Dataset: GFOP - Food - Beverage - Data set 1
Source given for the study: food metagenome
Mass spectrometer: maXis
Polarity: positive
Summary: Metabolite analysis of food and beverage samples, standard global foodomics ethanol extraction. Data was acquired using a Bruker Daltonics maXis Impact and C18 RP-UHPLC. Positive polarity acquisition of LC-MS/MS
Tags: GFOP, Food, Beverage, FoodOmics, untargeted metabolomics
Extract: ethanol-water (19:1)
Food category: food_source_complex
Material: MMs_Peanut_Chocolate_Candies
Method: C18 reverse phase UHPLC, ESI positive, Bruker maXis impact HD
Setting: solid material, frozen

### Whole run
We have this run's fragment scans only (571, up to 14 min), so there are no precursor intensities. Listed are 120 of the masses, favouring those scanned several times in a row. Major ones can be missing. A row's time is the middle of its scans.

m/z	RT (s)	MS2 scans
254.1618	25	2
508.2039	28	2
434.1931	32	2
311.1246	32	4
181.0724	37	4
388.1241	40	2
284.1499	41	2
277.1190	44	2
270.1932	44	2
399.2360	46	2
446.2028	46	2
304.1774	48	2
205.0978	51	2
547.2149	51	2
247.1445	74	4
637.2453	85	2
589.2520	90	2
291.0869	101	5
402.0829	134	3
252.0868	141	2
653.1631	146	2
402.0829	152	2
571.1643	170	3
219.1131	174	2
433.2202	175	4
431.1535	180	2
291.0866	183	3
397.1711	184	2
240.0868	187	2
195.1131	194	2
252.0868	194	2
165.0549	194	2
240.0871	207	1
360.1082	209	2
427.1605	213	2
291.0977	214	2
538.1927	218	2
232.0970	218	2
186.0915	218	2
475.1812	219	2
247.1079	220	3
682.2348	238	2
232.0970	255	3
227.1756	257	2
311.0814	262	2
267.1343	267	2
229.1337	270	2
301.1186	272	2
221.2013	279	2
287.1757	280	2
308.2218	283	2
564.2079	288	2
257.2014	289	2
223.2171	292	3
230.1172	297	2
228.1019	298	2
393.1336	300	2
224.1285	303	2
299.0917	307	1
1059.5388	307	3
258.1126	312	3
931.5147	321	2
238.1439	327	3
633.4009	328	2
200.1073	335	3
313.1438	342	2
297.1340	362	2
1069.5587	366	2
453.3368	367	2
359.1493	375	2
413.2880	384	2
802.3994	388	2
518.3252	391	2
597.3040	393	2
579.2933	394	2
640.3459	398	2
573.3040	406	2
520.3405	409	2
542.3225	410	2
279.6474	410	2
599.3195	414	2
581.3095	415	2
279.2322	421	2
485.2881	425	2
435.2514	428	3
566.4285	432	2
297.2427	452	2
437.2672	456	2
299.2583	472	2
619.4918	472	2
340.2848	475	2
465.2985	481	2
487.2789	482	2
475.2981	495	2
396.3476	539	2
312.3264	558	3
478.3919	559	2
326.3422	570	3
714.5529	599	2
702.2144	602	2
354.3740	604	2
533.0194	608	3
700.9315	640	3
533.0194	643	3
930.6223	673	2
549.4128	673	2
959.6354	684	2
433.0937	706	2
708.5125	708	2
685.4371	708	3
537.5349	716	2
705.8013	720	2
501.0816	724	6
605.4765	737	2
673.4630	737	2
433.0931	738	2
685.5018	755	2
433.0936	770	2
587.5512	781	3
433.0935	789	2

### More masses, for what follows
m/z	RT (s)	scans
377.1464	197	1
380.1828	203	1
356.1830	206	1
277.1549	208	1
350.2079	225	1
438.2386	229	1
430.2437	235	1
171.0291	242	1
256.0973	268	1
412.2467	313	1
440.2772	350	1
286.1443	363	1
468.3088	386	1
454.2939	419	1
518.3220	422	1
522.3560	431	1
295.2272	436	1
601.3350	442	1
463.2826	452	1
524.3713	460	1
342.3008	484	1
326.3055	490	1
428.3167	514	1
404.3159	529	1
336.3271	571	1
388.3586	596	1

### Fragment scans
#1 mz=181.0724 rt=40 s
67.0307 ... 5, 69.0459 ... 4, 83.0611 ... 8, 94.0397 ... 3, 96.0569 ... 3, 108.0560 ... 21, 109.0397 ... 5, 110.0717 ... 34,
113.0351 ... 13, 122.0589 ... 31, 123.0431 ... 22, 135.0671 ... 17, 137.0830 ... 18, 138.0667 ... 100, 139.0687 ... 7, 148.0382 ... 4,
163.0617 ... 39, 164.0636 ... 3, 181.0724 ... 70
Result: Level 2: Theobromine | C7H8N4O2 | [M+H]+ | c12ncn(C)c1c(=O)[nH]c(=O)n2C. Class: Organoheterocyclic compounds > Imidazopyrimidines.
Annotated peaks: m/z 69.0459 C3H5N2+; m/z 83.0611 C4H7N2+; m/z 108.0560 C5H6N3+; m/z 109.0397 C5H5N2O+; m/z 110.0717 C5H8N3+; m/z 113.0351 C4H5N2O2+; m/z 122.0589 C5H6N4+•; m/z 123.0431 C5H5N3O+•; m/z 135.0671 C6H7N4+; m/z 137.0830 C6H9N4+; m/z 138.0667 C6H8N3O+; m/z 163.0617 C7H7N4O+; m/z 181.0724 C7H9N4O2+ (precursor)

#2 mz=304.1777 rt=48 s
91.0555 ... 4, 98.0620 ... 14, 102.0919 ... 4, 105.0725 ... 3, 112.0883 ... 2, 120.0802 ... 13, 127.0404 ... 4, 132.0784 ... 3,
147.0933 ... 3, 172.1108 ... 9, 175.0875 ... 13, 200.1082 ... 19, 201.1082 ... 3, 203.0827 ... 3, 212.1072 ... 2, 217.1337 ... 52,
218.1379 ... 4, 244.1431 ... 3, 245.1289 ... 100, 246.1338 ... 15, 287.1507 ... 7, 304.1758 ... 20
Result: Likely N=C(N)NCCCC1NC(=O)C(Cc2ccccc2)NC1=O or a close isomer (C15H21N5O2, [M+H]+). Confidence 0.74.
Annotated peaks: m/z 102.0919 C5H12NO+; m/z 120.0802 C8H10N+; m/z 175.0875 C10H11N2O+; m/z 200.1082 C13H14NO+; m/z 217.1337 C13H17N2O+; m/z 245.1289 C14H17N2O2+; m/z 287.1507 C15H19N4O2+; m/z 304.1758 C15H22N5O2+ (precursor)

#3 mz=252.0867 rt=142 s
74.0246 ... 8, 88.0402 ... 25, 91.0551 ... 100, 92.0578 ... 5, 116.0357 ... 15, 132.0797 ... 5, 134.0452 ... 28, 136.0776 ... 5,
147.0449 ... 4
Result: Neutral formula C12H13NO5 ([M+H]+); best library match Phenylacetylaspartic acid, SMILES c1(CC(=O)NC(CC(=O)O)C(=O)O)ccccc1. Belongs to Organic acids and derivatives / Carboxylic acids and derivatives.
Annotated peaks: m/z 74.0246 C2H4NO2+; m/z 88.0402 C3H6NO2+; m/z 91.0551 C7H7+ benzyl/tropylium; m/z 134.0452 C4H8NO4+ from *NC(CC(=O)O)C(=O)O

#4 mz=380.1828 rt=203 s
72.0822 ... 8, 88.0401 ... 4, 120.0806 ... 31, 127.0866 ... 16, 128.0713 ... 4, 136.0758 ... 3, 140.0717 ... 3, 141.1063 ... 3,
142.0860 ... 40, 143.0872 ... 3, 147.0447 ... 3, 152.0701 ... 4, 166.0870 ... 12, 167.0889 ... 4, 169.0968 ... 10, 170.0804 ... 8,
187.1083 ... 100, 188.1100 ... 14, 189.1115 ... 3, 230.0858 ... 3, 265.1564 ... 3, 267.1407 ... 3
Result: Tentatively Asp-Val-Phe, CC(C)C(NC(=O)C(N)CC(=O)O)C(=O)NC(Cc1ccccc1)C(=O)O or a related isomer (C18H25N3O6, [M+H]+). Confidence 0.68. Likely class: Polypeptides.
Annotated peaks: m/z 88.0401 C3H6NO2+; m/z 120.0806 C8H10N+; m/z 127.0866 C6H11N2O+; m/z 128.0713 C6H10NO2+; m/z 142.0860 C7H12NO2+; m/z 152.0701 C8H10NO2+; m/z 166.0870 C9H12NO2+; m/z 169.0968 C8H13N2O2+; m/z 187.1083 C8H15N2O3+

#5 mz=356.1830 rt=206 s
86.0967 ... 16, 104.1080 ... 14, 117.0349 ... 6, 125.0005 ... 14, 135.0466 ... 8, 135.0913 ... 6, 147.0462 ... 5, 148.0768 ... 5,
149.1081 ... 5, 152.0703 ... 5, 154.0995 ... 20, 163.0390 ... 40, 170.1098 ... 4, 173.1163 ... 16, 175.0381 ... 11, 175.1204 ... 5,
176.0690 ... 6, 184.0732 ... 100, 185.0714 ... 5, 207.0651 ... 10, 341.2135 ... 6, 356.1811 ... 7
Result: A weak lead: LPC 6:0, C14H30NO7P, [M+H]+. Confidence 0.54.
Annotated peaks: m/z 86.0967 C5H12N+; m/z 104.1080 C5H14NO+; m/z 125.0005 C2H6O4P+; m/z 148.0768 C9H10NO+; m/z 152.0703 C8H10NO2+; m/z 163.0390 C9H7O3+; m/z 184.0732 C5H15NO4P+; m/z 356.1811 C14H31NO7P+ (precursor)

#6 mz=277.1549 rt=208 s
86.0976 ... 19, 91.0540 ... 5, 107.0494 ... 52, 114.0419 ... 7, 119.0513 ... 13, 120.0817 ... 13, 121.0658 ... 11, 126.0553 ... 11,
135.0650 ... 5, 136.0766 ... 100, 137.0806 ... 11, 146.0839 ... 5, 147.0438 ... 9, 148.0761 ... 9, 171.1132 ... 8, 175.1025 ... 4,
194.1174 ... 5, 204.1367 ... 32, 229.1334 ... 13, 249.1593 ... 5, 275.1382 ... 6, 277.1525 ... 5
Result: Tentatively Cyclo(Tyr-Leu), CC(C)CC1NC(=O)C(Cc2ccc(O)cc2)NC1=O or a related isomer (C15H20N2O3, [M+H]+). Confidence 0.58.
Annotated peaks: m/z 86.0976 C5H12N+; m/z 91.0540 C7H7+; m/z 107.0494 C7H7O+; m/z 120.0817 C8H10N+; m/z 121.0658 C8H9O+; m/z 126.0553 C6H8NO2+; m/z 136.0766 C8H10NO+; m/z 147.0438 C9H7O2+; m/z 148.0761 C9H10NO+; m/z 171.1132 C8H15N2O2+; m/z 194.1174 C11H16NO2+; m/z 229.1334 C14H17N2O+; m/z 249.1593 C14H21N2O2+; m/z 277.1525 C15H21N2O3+ (precursor)

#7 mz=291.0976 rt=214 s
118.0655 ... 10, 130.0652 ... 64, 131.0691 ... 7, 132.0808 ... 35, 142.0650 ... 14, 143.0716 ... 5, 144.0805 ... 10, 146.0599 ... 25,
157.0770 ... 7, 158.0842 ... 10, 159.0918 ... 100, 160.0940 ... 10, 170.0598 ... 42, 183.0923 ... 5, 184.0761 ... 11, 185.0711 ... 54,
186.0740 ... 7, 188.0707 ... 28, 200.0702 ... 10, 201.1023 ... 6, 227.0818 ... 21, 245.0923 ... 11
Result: Tentatively Malonyltryptophan, O=C(O)CC(=O)NC(Cc1c[nH]c2ccccc12)C(=O)O (C14H14N2O5, [M+H]+). Confidence 0.66. Likely class: Carboxylic acids and derivatives.
Candidates for C14H14N2O5 [M+H]+, with the chance of each: Malonyltryptophan, O=C(O)CC(=O)NC(Cc1c[nH]c2ccccc12)C(=O)O, p=0.66; something else, p=0.34
Annotated peaks: m/z 118.0655 C8H8N+; m/z 130.0652 C9H8N+; m/z 132.0808 C9H10N+; m/z 142.0650 C10H8N+; m/z 144.0805 C10H10N+; m/z 146.0599 C9H8NO+; m/z 157.0770 C10H9N2+; m/z 159.0918 C10H11N2+; m/z 170.0598 C11H8NO+; m/z 183.0923 C12H11N2+; m/z 184.0761 C12H10NO+; m/z 185.0711 C11H9N2O+; m/z 188.0707 C11H10NO2+; m/z 200.0702 C12H10NO2+; m/z 201.1023 C12H13N2O+; m/z 227.0818 C13H11N2O2+; m/z 245.0923 C13H13N2O3+

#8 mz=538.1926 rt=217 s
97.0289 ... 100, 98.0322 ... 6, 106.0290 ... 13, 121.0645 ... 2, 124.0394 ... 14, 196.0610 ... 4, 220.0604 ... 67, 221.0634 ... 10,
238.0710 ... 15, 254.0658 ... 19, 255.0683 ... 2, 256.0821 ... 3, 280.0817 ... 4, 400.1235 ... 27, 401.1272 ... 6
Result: Tentatively O=C(OCC1(O)COC(OC2C(Oc3ccc(CCO)cc3)OC(CO)C(O)C2O)C1O)c1cccnc1 or a related isomer (C25H31NO12, [M+H]+). Confidence 0.56.
Annotated peaks: m/z 97.0289 C5H5O2+; m/z 106.0290 C6H4NO+; m/z 124.0394 C6H6NO2+; m/z 196.0610 C9H10NO4+; m/z 220.0604 C11H10NO4+; m/z 238.0710 C11H12NO5+; m/z 254.0658 C11H12NO6+; m/z 400.1235 C17H22NO10+

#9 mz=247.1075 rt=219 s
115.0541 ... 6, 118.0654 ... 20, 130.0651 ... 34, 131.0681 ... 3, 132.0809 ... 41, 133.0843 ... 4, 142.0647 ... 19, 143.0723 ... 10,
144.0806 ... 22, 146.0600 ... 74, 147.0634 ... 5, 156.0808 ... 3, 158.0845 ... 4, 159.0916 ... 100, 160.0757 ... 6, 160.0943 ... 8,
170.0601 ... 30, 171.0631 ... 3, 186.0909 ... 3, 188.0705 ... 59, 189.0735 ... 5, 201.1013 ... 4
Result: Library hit: N-Acetyltryptophan; C13H14N2O3; [M+H]+; CC(=O)NC(Cc1c[nH]c2ccccc12)C(=O)O. (Organic acids and derivatives / Carboxylic acids and derivatives).
Annotated peaks: m/z 115.0541 C9H7+; m/z 118.0654 C8H8N+ from *c1c[nH]c2ccccc12; m/z 130.0651 C9H8N+ indolylmethyl (quinolinium); m/z 132.0809 C9H10N+ from *Cc1c[nH]c2ccccc12; m/z 142.0647 C10H8N+; m/z 144.0806 C10H10N+; m/z 146.0600 C9H8NO+; m/z 156.0808 C11H10N+; m/z 159.0916 C10H11N2+ tryptophan immonium; m/z 160.0757 C10H10NO+; m/z 170.0601 C11H8NO+; m/z 188.0705 C11H10NO2+ from *C(Cc1c[nH]c2ccccc12)C(=O)O

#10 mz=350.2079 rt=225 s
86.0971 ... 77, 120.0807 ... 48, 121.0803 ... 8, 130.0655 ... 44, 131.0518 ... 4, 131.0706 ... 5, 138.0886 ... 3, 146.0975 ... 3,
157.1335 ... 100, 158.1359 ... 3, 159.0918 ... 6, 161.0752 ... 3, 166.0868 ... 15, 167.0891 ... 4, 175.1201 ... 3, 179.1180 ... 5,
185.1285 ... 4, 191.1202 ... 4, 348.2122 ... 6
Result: Tentatively Ile-Ala-Phe, CCC(C)C(N)C(=O)NC(C)C(=O)NC(Cc1ccccc1)C(=O)O or a related isomer (C18H27N3O4, [M+H]+). Confidence 0.69. Likely class: Polypeptides.
Annotated peaks: m/z 86.0971 C5H12N+; m/z 120.0807 C8H10N+; m/z 130.0655 C9H8N+; m/z 157.1335 C8H17N2O+; m/z 159.0918 C10H11N2+; m/z 166.0868 C9H12NO2+; m/z 179.1180 C10H15N2O+

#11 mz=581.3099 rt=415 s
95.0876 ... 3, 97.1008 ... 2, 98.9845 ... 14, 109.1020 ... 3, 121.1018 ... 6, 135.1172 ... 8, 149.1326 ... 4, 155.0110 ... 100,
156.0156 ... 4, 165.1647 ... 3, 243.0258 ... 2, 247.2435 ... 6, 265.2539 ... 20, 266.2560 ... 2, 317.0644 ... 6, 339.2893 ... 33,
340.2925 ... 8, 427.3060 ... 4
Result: A weak lead: LPI 18:1, C27H51O12P, [M+H-H2O]+. Confidence 0.54.
Annotated peaks: m/z 98.9845 H4O4P+; m/z 121.1018 C9H13+; m/z 135.1172 C10H15+; m/z 155.0110 C3H8O5P+; m/z 247.2435 C18H31+; m/z 265.2539 C18H33O+; m/z 317.0644 C9H18O10P+; m/z 339.2893 C21H39O3+

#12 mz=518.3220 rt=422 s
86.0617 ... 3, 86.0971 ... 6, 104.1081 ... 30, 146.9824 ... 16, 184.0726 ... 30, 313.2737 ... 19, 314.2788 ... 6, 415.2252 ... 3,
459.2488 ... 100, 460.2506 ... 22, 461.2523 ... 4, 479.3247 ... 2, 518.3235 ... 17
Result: Lipid LPC 16:0 (C24H50NO7P, [M+Na]+); chains and positions are not fixed. Confidence 0.96.
Annotated peaks: m/z 86.0971 C5H12N+; m/z 104.1081 C5H14NO+; m/z 146.9824 C2H5NaO4P+; m/z 313.2737 C19H37O3+; m/z 459.2488 C21H41NaO7P+; m/z 518.3235 C24H50NNaO7P+ (precursor)

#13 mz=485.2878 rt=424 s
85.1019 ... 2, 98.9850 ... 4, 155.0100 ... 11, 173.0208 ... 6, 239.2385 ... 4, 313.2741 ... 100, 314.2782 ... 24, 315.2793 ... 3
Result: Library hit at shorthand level: LPG 16:0 | C22H45O9P | [M+H]+. The spectrum gives chain length, not branching or attachment site. (lysophosphatidylglycerol).
Annotated peaks: m/z 155.0100 C3H8O5P+; m/z 173.0208 C3H10O6P+; m/z 239.2385 C16H31O+; m/z 313.2741 C19H37O3+

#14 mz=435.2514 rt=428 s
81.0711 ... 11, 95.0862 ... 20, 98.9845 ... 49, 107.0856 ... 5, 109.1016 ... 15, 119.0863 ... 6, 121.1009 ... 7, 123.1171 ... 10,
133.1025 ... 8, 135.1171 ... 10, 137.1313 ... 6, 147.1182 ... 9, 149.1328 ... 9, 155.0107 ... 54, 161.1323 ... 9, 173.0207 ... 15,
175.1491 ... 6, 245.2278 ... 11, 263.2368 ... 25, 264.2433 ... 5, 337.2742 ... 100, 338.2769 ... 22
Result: A weak lead: LPA 18:2, C21H39O7P, [M+H]+. Confidence 0.58.
Annotated peaks: m/z 95.0862 C7H11+; m/z 98.9845 H4O4P+; m/z 107.0856 C8H11+; m/z 109.1016 C8H13+; m/z 119.0863 C9H11+; m/z 121.1009 C9H13+; m/z 123.1171 C9H15+; m/z 135.1171 C10H15+; m/z 149.1328 C11H17+; m/z 155.0107 C3H8O5P+; m/z 161.1323 C12H17+; m/z 173.0207 C3H10O6P+; m/z 175.1491 C13H19+; m/z 245.2278 C18H29+; m/z 263.2368 C18H31O+; m/z 337.2742 C21H37O3+

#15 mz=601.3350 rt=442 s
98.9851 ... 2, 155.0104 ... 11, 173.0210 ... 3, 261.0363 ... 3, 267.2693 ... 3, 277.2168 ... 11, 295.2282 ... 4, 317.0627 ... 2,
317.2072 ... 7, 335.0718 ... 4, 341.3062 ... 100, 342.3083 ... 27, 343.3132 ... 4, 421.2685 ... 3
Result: Likely the lipid LPI 18:0 (C27H53O12P, [M+H]+). Confidence 0.77.
Annotated peaks: m/z 155.0104 C3H8O5P+; m/z 277.2168 C18H29O2+; m/z 295.2282 C18H31O3+; m/z 341.3062 C21H41O3+

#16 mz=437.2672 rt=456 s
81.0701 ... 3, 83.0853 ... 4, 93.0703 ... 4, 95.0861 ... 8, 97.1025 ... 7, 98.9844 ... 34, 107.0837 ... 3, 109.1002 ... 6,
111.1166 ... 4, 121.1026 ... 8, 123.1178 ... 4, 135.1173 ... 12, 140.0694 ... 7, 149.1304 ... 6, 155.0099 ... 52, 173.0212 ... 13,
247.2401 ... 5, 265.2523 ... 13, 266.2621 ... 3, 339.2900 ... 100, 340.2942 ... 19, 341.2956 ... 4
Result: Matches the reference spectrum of LPA 18:1: C21H41O7P, ion [M+H]+. The chain is known only by its carbons and double bonds.
Annotated peaks: m/z 81.0701 C6H9+; m/z 83.0853 C6H11+; m/z 93.0703 C7H9+; m/z 95.0861 C7H11+; m/z 98.9844 H4O4P+; m/z 111.1166 C8H15+; m/z 123.1178 C9H15+; m/z 135.1173 C10H15+; m/z 155.0099 C3H8O5P+; m/z 173.0212 C3H10O6P+; m/z 265.2523 C18H33O+; m/z 339.2900 C21H39O3+

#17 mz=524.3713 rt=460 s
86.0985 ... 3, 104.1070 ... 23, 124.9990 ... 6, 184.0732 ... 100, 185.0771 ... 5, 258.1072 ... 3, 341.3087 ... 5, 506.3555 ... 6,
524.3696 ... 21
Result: [M+H]+ of LPC 18:0, C26H54NO7P (rule-based lipid annotation).
Annotated peaks: m/z 104.1070 C5H14NO+; m/z 184.0732 C5H15NO4P+; m/z 524.3696 C26H55NO7P+ (precursor)

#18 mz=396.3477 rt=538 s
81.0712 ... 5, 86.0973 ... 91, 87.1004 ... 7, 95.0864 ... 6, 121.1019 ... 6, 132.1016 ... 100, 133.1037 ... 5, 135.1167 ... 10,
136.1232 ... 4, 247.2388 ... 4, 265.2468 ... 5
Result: FA 18:1 amide of leucine, C24H45NO3, [M+H]+ (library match). Compound class: N-acyl amide.
Annotated peaks: m/z 86.0973 C5H12N+; m/z 95.0864 C7H11+; m/z 121.1019 C9H13+; m/z 132.1016 C6H14NO2+; m/z 135.1167 C10H15+

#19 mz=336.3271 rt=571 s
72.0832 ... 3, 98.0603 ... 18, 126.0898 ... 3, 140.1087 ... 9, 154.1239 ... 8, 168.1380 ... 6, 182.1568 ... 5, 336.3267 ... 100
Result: A weak lead: FA 18:2 amide of isobutylamine, C22H41NO, [M+H]+. This scan alone may not settle the call. Confidence 0.61.
Annotated peaks: m/z 98.0603 C5H8NO+; m/z 154.1239 C9H16NO+; m/z 168.1380 C10H18NO+; m/z 336.3267 C22H42NO+ (precursor)

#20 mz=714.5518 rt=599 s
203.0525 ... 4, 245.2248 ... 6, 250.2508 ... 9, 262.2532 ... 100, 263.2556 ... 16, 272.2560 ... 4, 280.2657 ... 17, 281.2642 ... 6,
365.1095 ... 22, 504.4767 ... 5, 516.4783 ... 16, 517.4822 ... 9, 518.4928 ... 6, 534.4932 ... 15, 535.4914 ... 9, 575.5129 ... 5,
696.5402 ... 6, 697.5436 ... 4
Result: A weak lead: HexCer 34:2;O3, C40H75NO9, [M+H]+. This scan alone may not settle the call. Confidence 0.91.
Annotated peaks: m/z 262.2532 C18H32N+; m/z 504.4767 C33H62NO2+; m/z 516.4783 C34H62NO2+; m/z 517.4822 C31H65O5+; m/z 518.4928 C34H64NO2+; m/z 696.5402 C40H74NO8+

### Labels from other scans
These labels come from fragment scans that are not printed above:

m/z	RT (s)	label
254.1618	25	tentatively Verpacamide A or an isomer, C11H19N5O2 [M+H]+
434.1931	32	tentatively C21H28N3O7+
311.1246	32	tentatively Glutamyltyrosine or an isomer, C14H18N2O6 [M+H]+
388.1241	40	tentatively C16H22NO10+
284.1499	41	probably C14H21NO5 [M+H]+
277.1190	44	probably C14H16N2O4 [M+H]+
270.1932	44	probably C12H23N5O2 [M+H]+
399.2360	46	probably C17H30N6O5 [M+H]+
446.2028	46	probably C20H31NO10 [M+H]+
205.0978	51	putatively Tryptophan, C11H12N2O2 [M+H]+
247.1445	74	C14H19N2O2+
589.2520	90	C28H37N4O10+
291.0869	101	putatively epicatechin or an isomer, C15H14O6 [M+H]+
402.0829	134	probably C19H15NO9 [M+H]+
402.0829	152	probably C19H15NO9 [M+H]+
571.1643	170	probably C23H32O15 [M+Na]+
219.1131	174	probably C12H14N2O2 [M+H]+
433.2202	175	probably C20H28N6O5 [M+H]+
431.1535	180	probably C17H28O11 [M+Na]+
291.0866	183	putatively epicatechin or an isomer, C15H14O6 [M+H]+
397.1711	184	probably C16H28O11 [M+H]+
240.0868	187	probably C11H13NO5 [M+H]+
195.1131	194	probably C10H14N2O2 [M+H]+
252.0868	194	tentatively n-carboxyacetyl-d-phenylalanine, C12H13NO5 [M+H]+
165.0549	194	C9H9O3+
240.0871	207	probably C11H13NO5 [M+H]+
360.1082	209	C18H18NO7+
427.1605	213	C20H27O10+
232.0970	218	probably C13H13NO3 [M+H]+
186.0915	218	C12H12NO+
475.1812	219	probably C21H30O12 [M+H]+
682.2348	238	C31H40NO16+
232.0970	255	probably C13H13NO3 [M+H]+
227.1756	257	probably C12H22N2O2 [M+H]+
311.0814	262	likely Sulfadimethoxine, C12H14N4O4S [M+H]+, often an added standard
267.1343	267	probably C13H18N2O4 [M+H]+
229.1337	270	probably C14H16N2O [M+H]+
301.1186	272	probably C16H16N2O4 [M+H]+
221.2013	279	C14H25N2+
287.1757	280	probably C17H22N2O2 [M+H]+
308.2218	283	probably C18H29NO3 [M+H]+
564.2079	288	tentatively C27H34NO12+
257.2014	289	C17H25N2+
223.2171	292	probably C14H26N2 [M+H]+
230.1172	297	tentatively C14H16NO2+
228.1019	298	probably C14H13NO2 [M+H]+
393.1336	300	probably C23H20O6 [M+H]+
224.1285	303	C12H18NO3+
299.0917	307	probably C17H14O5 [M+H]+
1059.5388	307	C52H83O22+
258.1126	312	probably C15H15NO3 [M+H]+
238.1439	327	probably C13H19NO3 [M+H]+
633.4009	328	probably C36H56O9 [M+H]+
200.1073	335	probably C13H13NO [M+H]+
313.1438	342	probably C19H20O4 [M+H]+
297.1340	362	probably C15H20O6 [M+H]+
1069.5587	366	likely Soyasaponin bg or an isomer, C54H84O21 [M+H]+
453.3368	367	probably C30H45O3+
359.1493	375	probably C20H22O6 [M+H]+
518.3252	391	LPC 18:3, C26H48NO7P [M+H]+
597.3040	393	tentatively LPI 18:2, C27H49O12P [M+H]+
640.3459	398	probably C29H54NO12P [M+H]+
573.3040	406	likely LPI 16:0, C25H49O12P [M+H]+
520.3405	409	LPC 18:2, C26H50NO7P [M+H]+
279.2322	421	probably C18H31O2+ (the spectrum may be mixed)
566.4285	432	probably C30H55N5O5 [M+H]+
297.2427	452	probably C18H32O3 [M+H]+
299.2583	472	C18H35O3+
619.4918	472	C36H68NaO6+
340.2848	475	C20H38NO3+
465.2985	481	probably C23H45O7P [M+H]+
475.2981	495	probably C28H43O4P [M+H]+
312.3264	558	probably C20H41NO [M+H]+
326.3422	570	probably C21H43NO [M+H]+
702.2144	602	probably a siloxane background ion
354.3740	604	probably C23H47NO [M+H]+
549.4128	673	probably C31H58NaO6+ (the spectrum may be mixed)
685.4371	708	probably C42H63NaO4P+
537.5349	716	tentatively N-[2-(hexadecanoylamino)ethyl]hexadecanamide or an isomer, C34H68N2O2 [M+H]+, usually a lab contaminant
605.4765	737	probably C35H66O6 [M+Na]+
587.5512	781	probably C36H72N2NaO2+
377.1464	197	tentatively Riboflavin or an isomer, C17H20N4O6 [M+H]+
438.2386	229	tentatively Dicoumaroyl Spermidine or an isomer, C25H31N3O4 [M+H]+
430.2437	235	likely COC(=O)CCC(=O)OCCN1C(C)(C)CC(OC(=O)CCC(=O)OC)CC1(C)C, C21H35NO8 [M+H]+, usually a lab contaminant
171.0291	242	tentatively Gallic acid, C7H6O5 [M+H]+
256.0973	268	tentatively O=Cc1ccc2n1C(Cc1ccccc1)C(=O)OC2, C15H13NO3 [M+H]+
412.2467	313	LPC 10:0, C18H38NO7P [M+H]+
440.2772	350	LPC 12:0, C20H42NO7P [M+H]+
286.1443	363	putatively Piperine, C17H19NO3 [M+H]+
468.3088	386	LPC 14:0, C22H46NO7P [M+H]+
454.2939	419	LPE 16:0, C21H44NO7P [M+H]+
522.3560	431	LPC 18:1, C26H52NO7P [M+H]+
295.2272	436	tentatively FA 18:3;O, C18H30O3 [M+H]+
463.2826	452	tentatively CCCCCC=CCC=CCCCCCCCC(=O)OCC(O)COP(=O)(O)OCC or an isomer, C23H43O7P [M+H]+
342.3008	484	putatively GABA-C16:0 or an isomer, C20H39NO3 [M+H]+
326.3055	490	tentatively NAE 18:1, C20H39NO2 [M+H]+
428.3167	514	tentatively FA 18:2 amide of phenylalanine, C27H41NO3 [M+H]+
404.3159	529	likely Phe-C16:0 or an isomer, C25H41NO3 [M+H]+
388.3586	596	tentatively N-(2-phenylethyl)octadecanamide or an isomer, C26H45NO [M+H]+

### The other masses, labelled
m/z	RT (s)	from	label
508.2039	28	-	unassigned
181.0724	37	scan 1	putatively Theobromine, C7H8N4O2 [M+H]+
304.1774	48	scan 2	likely N=C(N)NCCCC1NC(=O)C(Cc2ccccc2)NC1=O or an isomer, C15H21N5O2 [M+H]+
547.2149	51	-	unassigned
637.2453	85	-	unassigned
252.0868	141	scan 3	putatively Phenylacetylaspartic acid, C12H13NO5 [M+H]+
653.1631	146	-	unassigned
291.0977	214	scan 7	tentatively Malonyltryptophan, C14H14N2O5 [M+H]+
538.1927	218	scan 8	tentatively O=C(OCC1(O)COC(OC2C(Oc3ccc(CCO)cc3)OC(CO)C(O)C2O)C1O)c1cccnc1 or an isomer, C25H31NO12 [M+H]+
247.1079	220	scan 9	putatively N-Acetyltryptophan, C13H14N2O3 [M+H]+
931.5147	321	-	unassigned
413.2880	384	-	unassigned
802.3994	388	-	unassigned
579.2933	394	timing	probably [M+H-H2O]+ of the molecule that gives 597.3040 (tentatively LPI 18:2)
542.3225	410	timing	probably [M+Na]+ of the molecule that gives 520.3405 (LPC 18:2)
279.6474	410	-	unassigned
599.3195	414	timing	probably [M+H]+ of the molecule that gives 581.3095 (tentatively LPI 18:1)
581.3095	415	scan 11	tentatively LPI 18:1, C27H51O12P [M+H-H2O]+
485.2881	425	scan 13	putatively LPG 16:0, C22H45O9P [M+H]+
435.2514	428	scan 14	tentatively LPA 18:2, C21H39O7P [M+H]+
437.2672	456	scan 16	putatively LPA 18:1, C21H41O7P [M+H]+
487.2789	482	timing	probably [M+Na]+ of the molecule that gives 465.2985 (C23H45O7P)
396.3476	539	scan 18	putatively FA 18:1 amide of leucine, C24H45NO3 [M+H]+
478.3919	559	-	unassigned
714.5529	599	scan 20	tentatively HexCer 34:2;O3, C40H75NO9 [M+H]+
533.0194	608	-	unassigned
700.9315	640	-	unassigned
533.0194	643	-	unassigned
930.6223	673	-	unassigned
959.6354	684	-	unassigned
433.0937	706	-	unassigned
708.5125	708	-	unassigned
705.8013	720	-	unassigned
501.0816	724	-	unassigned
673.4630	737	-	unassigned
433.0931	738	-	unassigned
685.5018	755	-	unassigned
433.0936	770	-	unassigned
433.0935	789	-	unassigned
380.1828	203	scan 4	tentatively Asp-Val-Phe or an isomer, C18H25N3O6 [M+H]+
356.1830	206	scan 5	tentatively LPC 6:0, C14H30NO7P [M+H]+
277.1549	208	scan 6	tentatively Cyclo(Tyr-Leu) or an isomer, C15H20N2O3 [M+H]+
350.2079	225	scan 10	tentatively Ile-Ala-Phe or an isomer, C18H27N3O4 [M+H]+
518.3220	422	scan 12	LPC 16:0, C24H50NO7P [M+Na]+
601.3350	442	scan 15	likely LPI 18:0, C27H53O12P [M+H]+
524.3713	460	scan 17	LPC 18:0, C26H54NO7P [M+H]+
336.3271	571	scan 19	tentatively FA 18:2 amide of isobutylamine, C22H41NO [M+H]+

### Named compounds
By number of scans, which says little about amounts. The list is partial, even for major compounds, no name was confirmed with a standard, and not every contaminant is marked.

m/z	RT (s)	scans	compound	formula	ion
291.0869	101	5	putatively epicatechin or an isomer	C15H14O6	[M+H]+
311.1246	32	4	tentatively Glutamyltyrosine or an isomer	C14H18N2O6	[M+H]+
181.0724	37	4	putatively Theobromine	C7H8N4O2	[M+H]+
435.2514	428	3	tentatively LPA 18:2	C21H39O7P	[M+H]+
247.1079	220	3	putatively N-Acetyltryptophan	C13H14N2O3	[M+H]+
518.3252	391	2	LPC 18:3	C26H48NO7P	[M+H]+
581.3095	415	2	tentatively LPI 18:1	C27H51O12P	[M+H-H2O]+
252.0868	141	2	putatively Phenylacetylaspartic acid	C12H13NO5	[M+H]+
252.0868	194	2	tentatively n-carboxyacetyl-d-phenylalanine	C12H13NO5	[M+H]+
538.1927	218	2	tentatively O=C(OCC1(O)COC(OC2C(Oc3ccc(CCO)cc3)OC(CO)C(O)C2O)C1O)c1cccnc1 or an isomer	C25H31NO12	[M+H]+
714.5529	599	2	tentatively HexCer 34:2;O3	C40H75NO9	[M+H]+
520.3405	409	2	LPC 18:2	C26H50NO7P	[M+H]+
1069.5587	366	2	likely Soyasaponin bg or an isomer	C54H84O21	[M+H]+
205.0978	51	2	putatively Tryptophan	C11H12N2O2	[M+H]+
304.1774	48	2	likely N=C(N)NCCCC1NC(=O)C(Cc2ccccc2)NC1=O or an isomer	C15H21N5O2	[M+H]+
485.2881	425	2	putatively LPG 16:0	C22H45O9P	[M+H]+
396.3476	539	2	putatively FA 18:1 amide of leucine	C24H45NO3	[M+H]+
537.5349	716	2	tentatively N-[2-(hexadecanoylamino)ethyl]hexadecanamide or an isomer, usually a lab contaminant	C34H68N2O2	[M+H]+
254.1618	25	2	tentatively Verpacamide A or an isomer	C11H19N5O2	[M+H]+
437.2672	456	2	putatively LPA 18:1	C21H41O7P	[M+H]+
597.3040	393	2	tentatively LPI 18:2	C27H49O12P	[M+H]+
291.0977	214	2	tentatively Malonyltryptophan	C14H14N2O5	[M+H]+
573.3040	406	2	likely LPI 16:0	C25H49O12P	[M+H]+
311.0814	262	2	likely Sulfadimethoxine, often an added standard	C12H14N4O4S	[M+H]+
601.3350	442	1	likely LPI 18:0	C27H53O12P	[M+H]+
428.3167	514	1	tentatively FA 18:2 amide of phenylalanine	C27H41NO3	[M+H]+
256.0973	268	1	tentatively O=Cc1ccc2n1C(Cc1ccccc1)C(=O)OC2	C15H13NO3	[M+H]+
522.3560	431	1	LPC 18:1	C26H52NO7P	[M+H]+
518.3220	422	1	LPC 16:0	C24H50NO7P	[M+Na]+
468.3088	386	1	LPC 14:0	C22H46NO7P	[M+H]+
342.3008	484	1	putatively GABA-C16:0 or an isomer	C20H39NO3	[M+H]+
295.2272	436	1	tentatively FA 18:3;O	C18H30O3	[M+H]+
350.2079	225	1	tentatively Ile-Ala-Phe or an isomer	C18H27N3O4	[M+H]+
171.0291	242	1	tentatively Gallic acid	C7H6O5	[M+H]+
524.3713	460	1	LPC 18:0	C26H54NO7P	[M+H]+
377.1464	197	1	tentatively Riboflavin or an isomer	C17H20N4O6	[M+H]+
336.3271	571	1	tentatively FA 18:2 amide of isobutylamine	C22H41NO	[M+H]+
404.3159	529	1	likely Phe-C16:0 or an isomer	C25H41NO3	[M+H]+
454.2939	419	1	LPE 16:0	C21H44NO7P	[M+H]+
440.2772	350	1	LPC 12:0	C20H42NO7P	[M+H]+
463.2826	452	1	tentatively CCCCCC=CCC=CCCCCCCCC(=O)OCC(O)COP(=O)(O)OCC or an isomer	C23H43O7P	[M+H]+
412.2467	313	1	LPC 10:0	C18H38NO7P	[M+H]+
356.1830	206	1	tentatively LPC 6:0	C14H30NO7P	[M+H]+
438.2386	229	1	tentatively Dicoumaroyl Spermidine or an isomer	C25H31N3O4	[M+H]+
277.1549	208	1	tentatively Cyclo(Tyr-Leu) or an isomer	C15H20N2O3	[M+H]+
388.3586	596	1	tentatively N-(2-phenylethyl)octadecanamide or an isomer	C26H45NO	[M+H]+
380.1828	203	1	tentatively Asp-Val-Phe or an isomer	C18H25N3O6	[M+H]+
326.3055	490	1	tentatively NAE 18:1	C20H39NO2	[M+H]+
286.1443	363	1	putatively Piperine	C17H19NO3	[M+H]+
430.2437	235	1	likely COC(=O)CCC(=O)OCCN1C(C)(C)CC(OC(=O)CCC(=O)OC)CC1(C)C, usually a lab contaminant	C21H35NO8	[M+H]+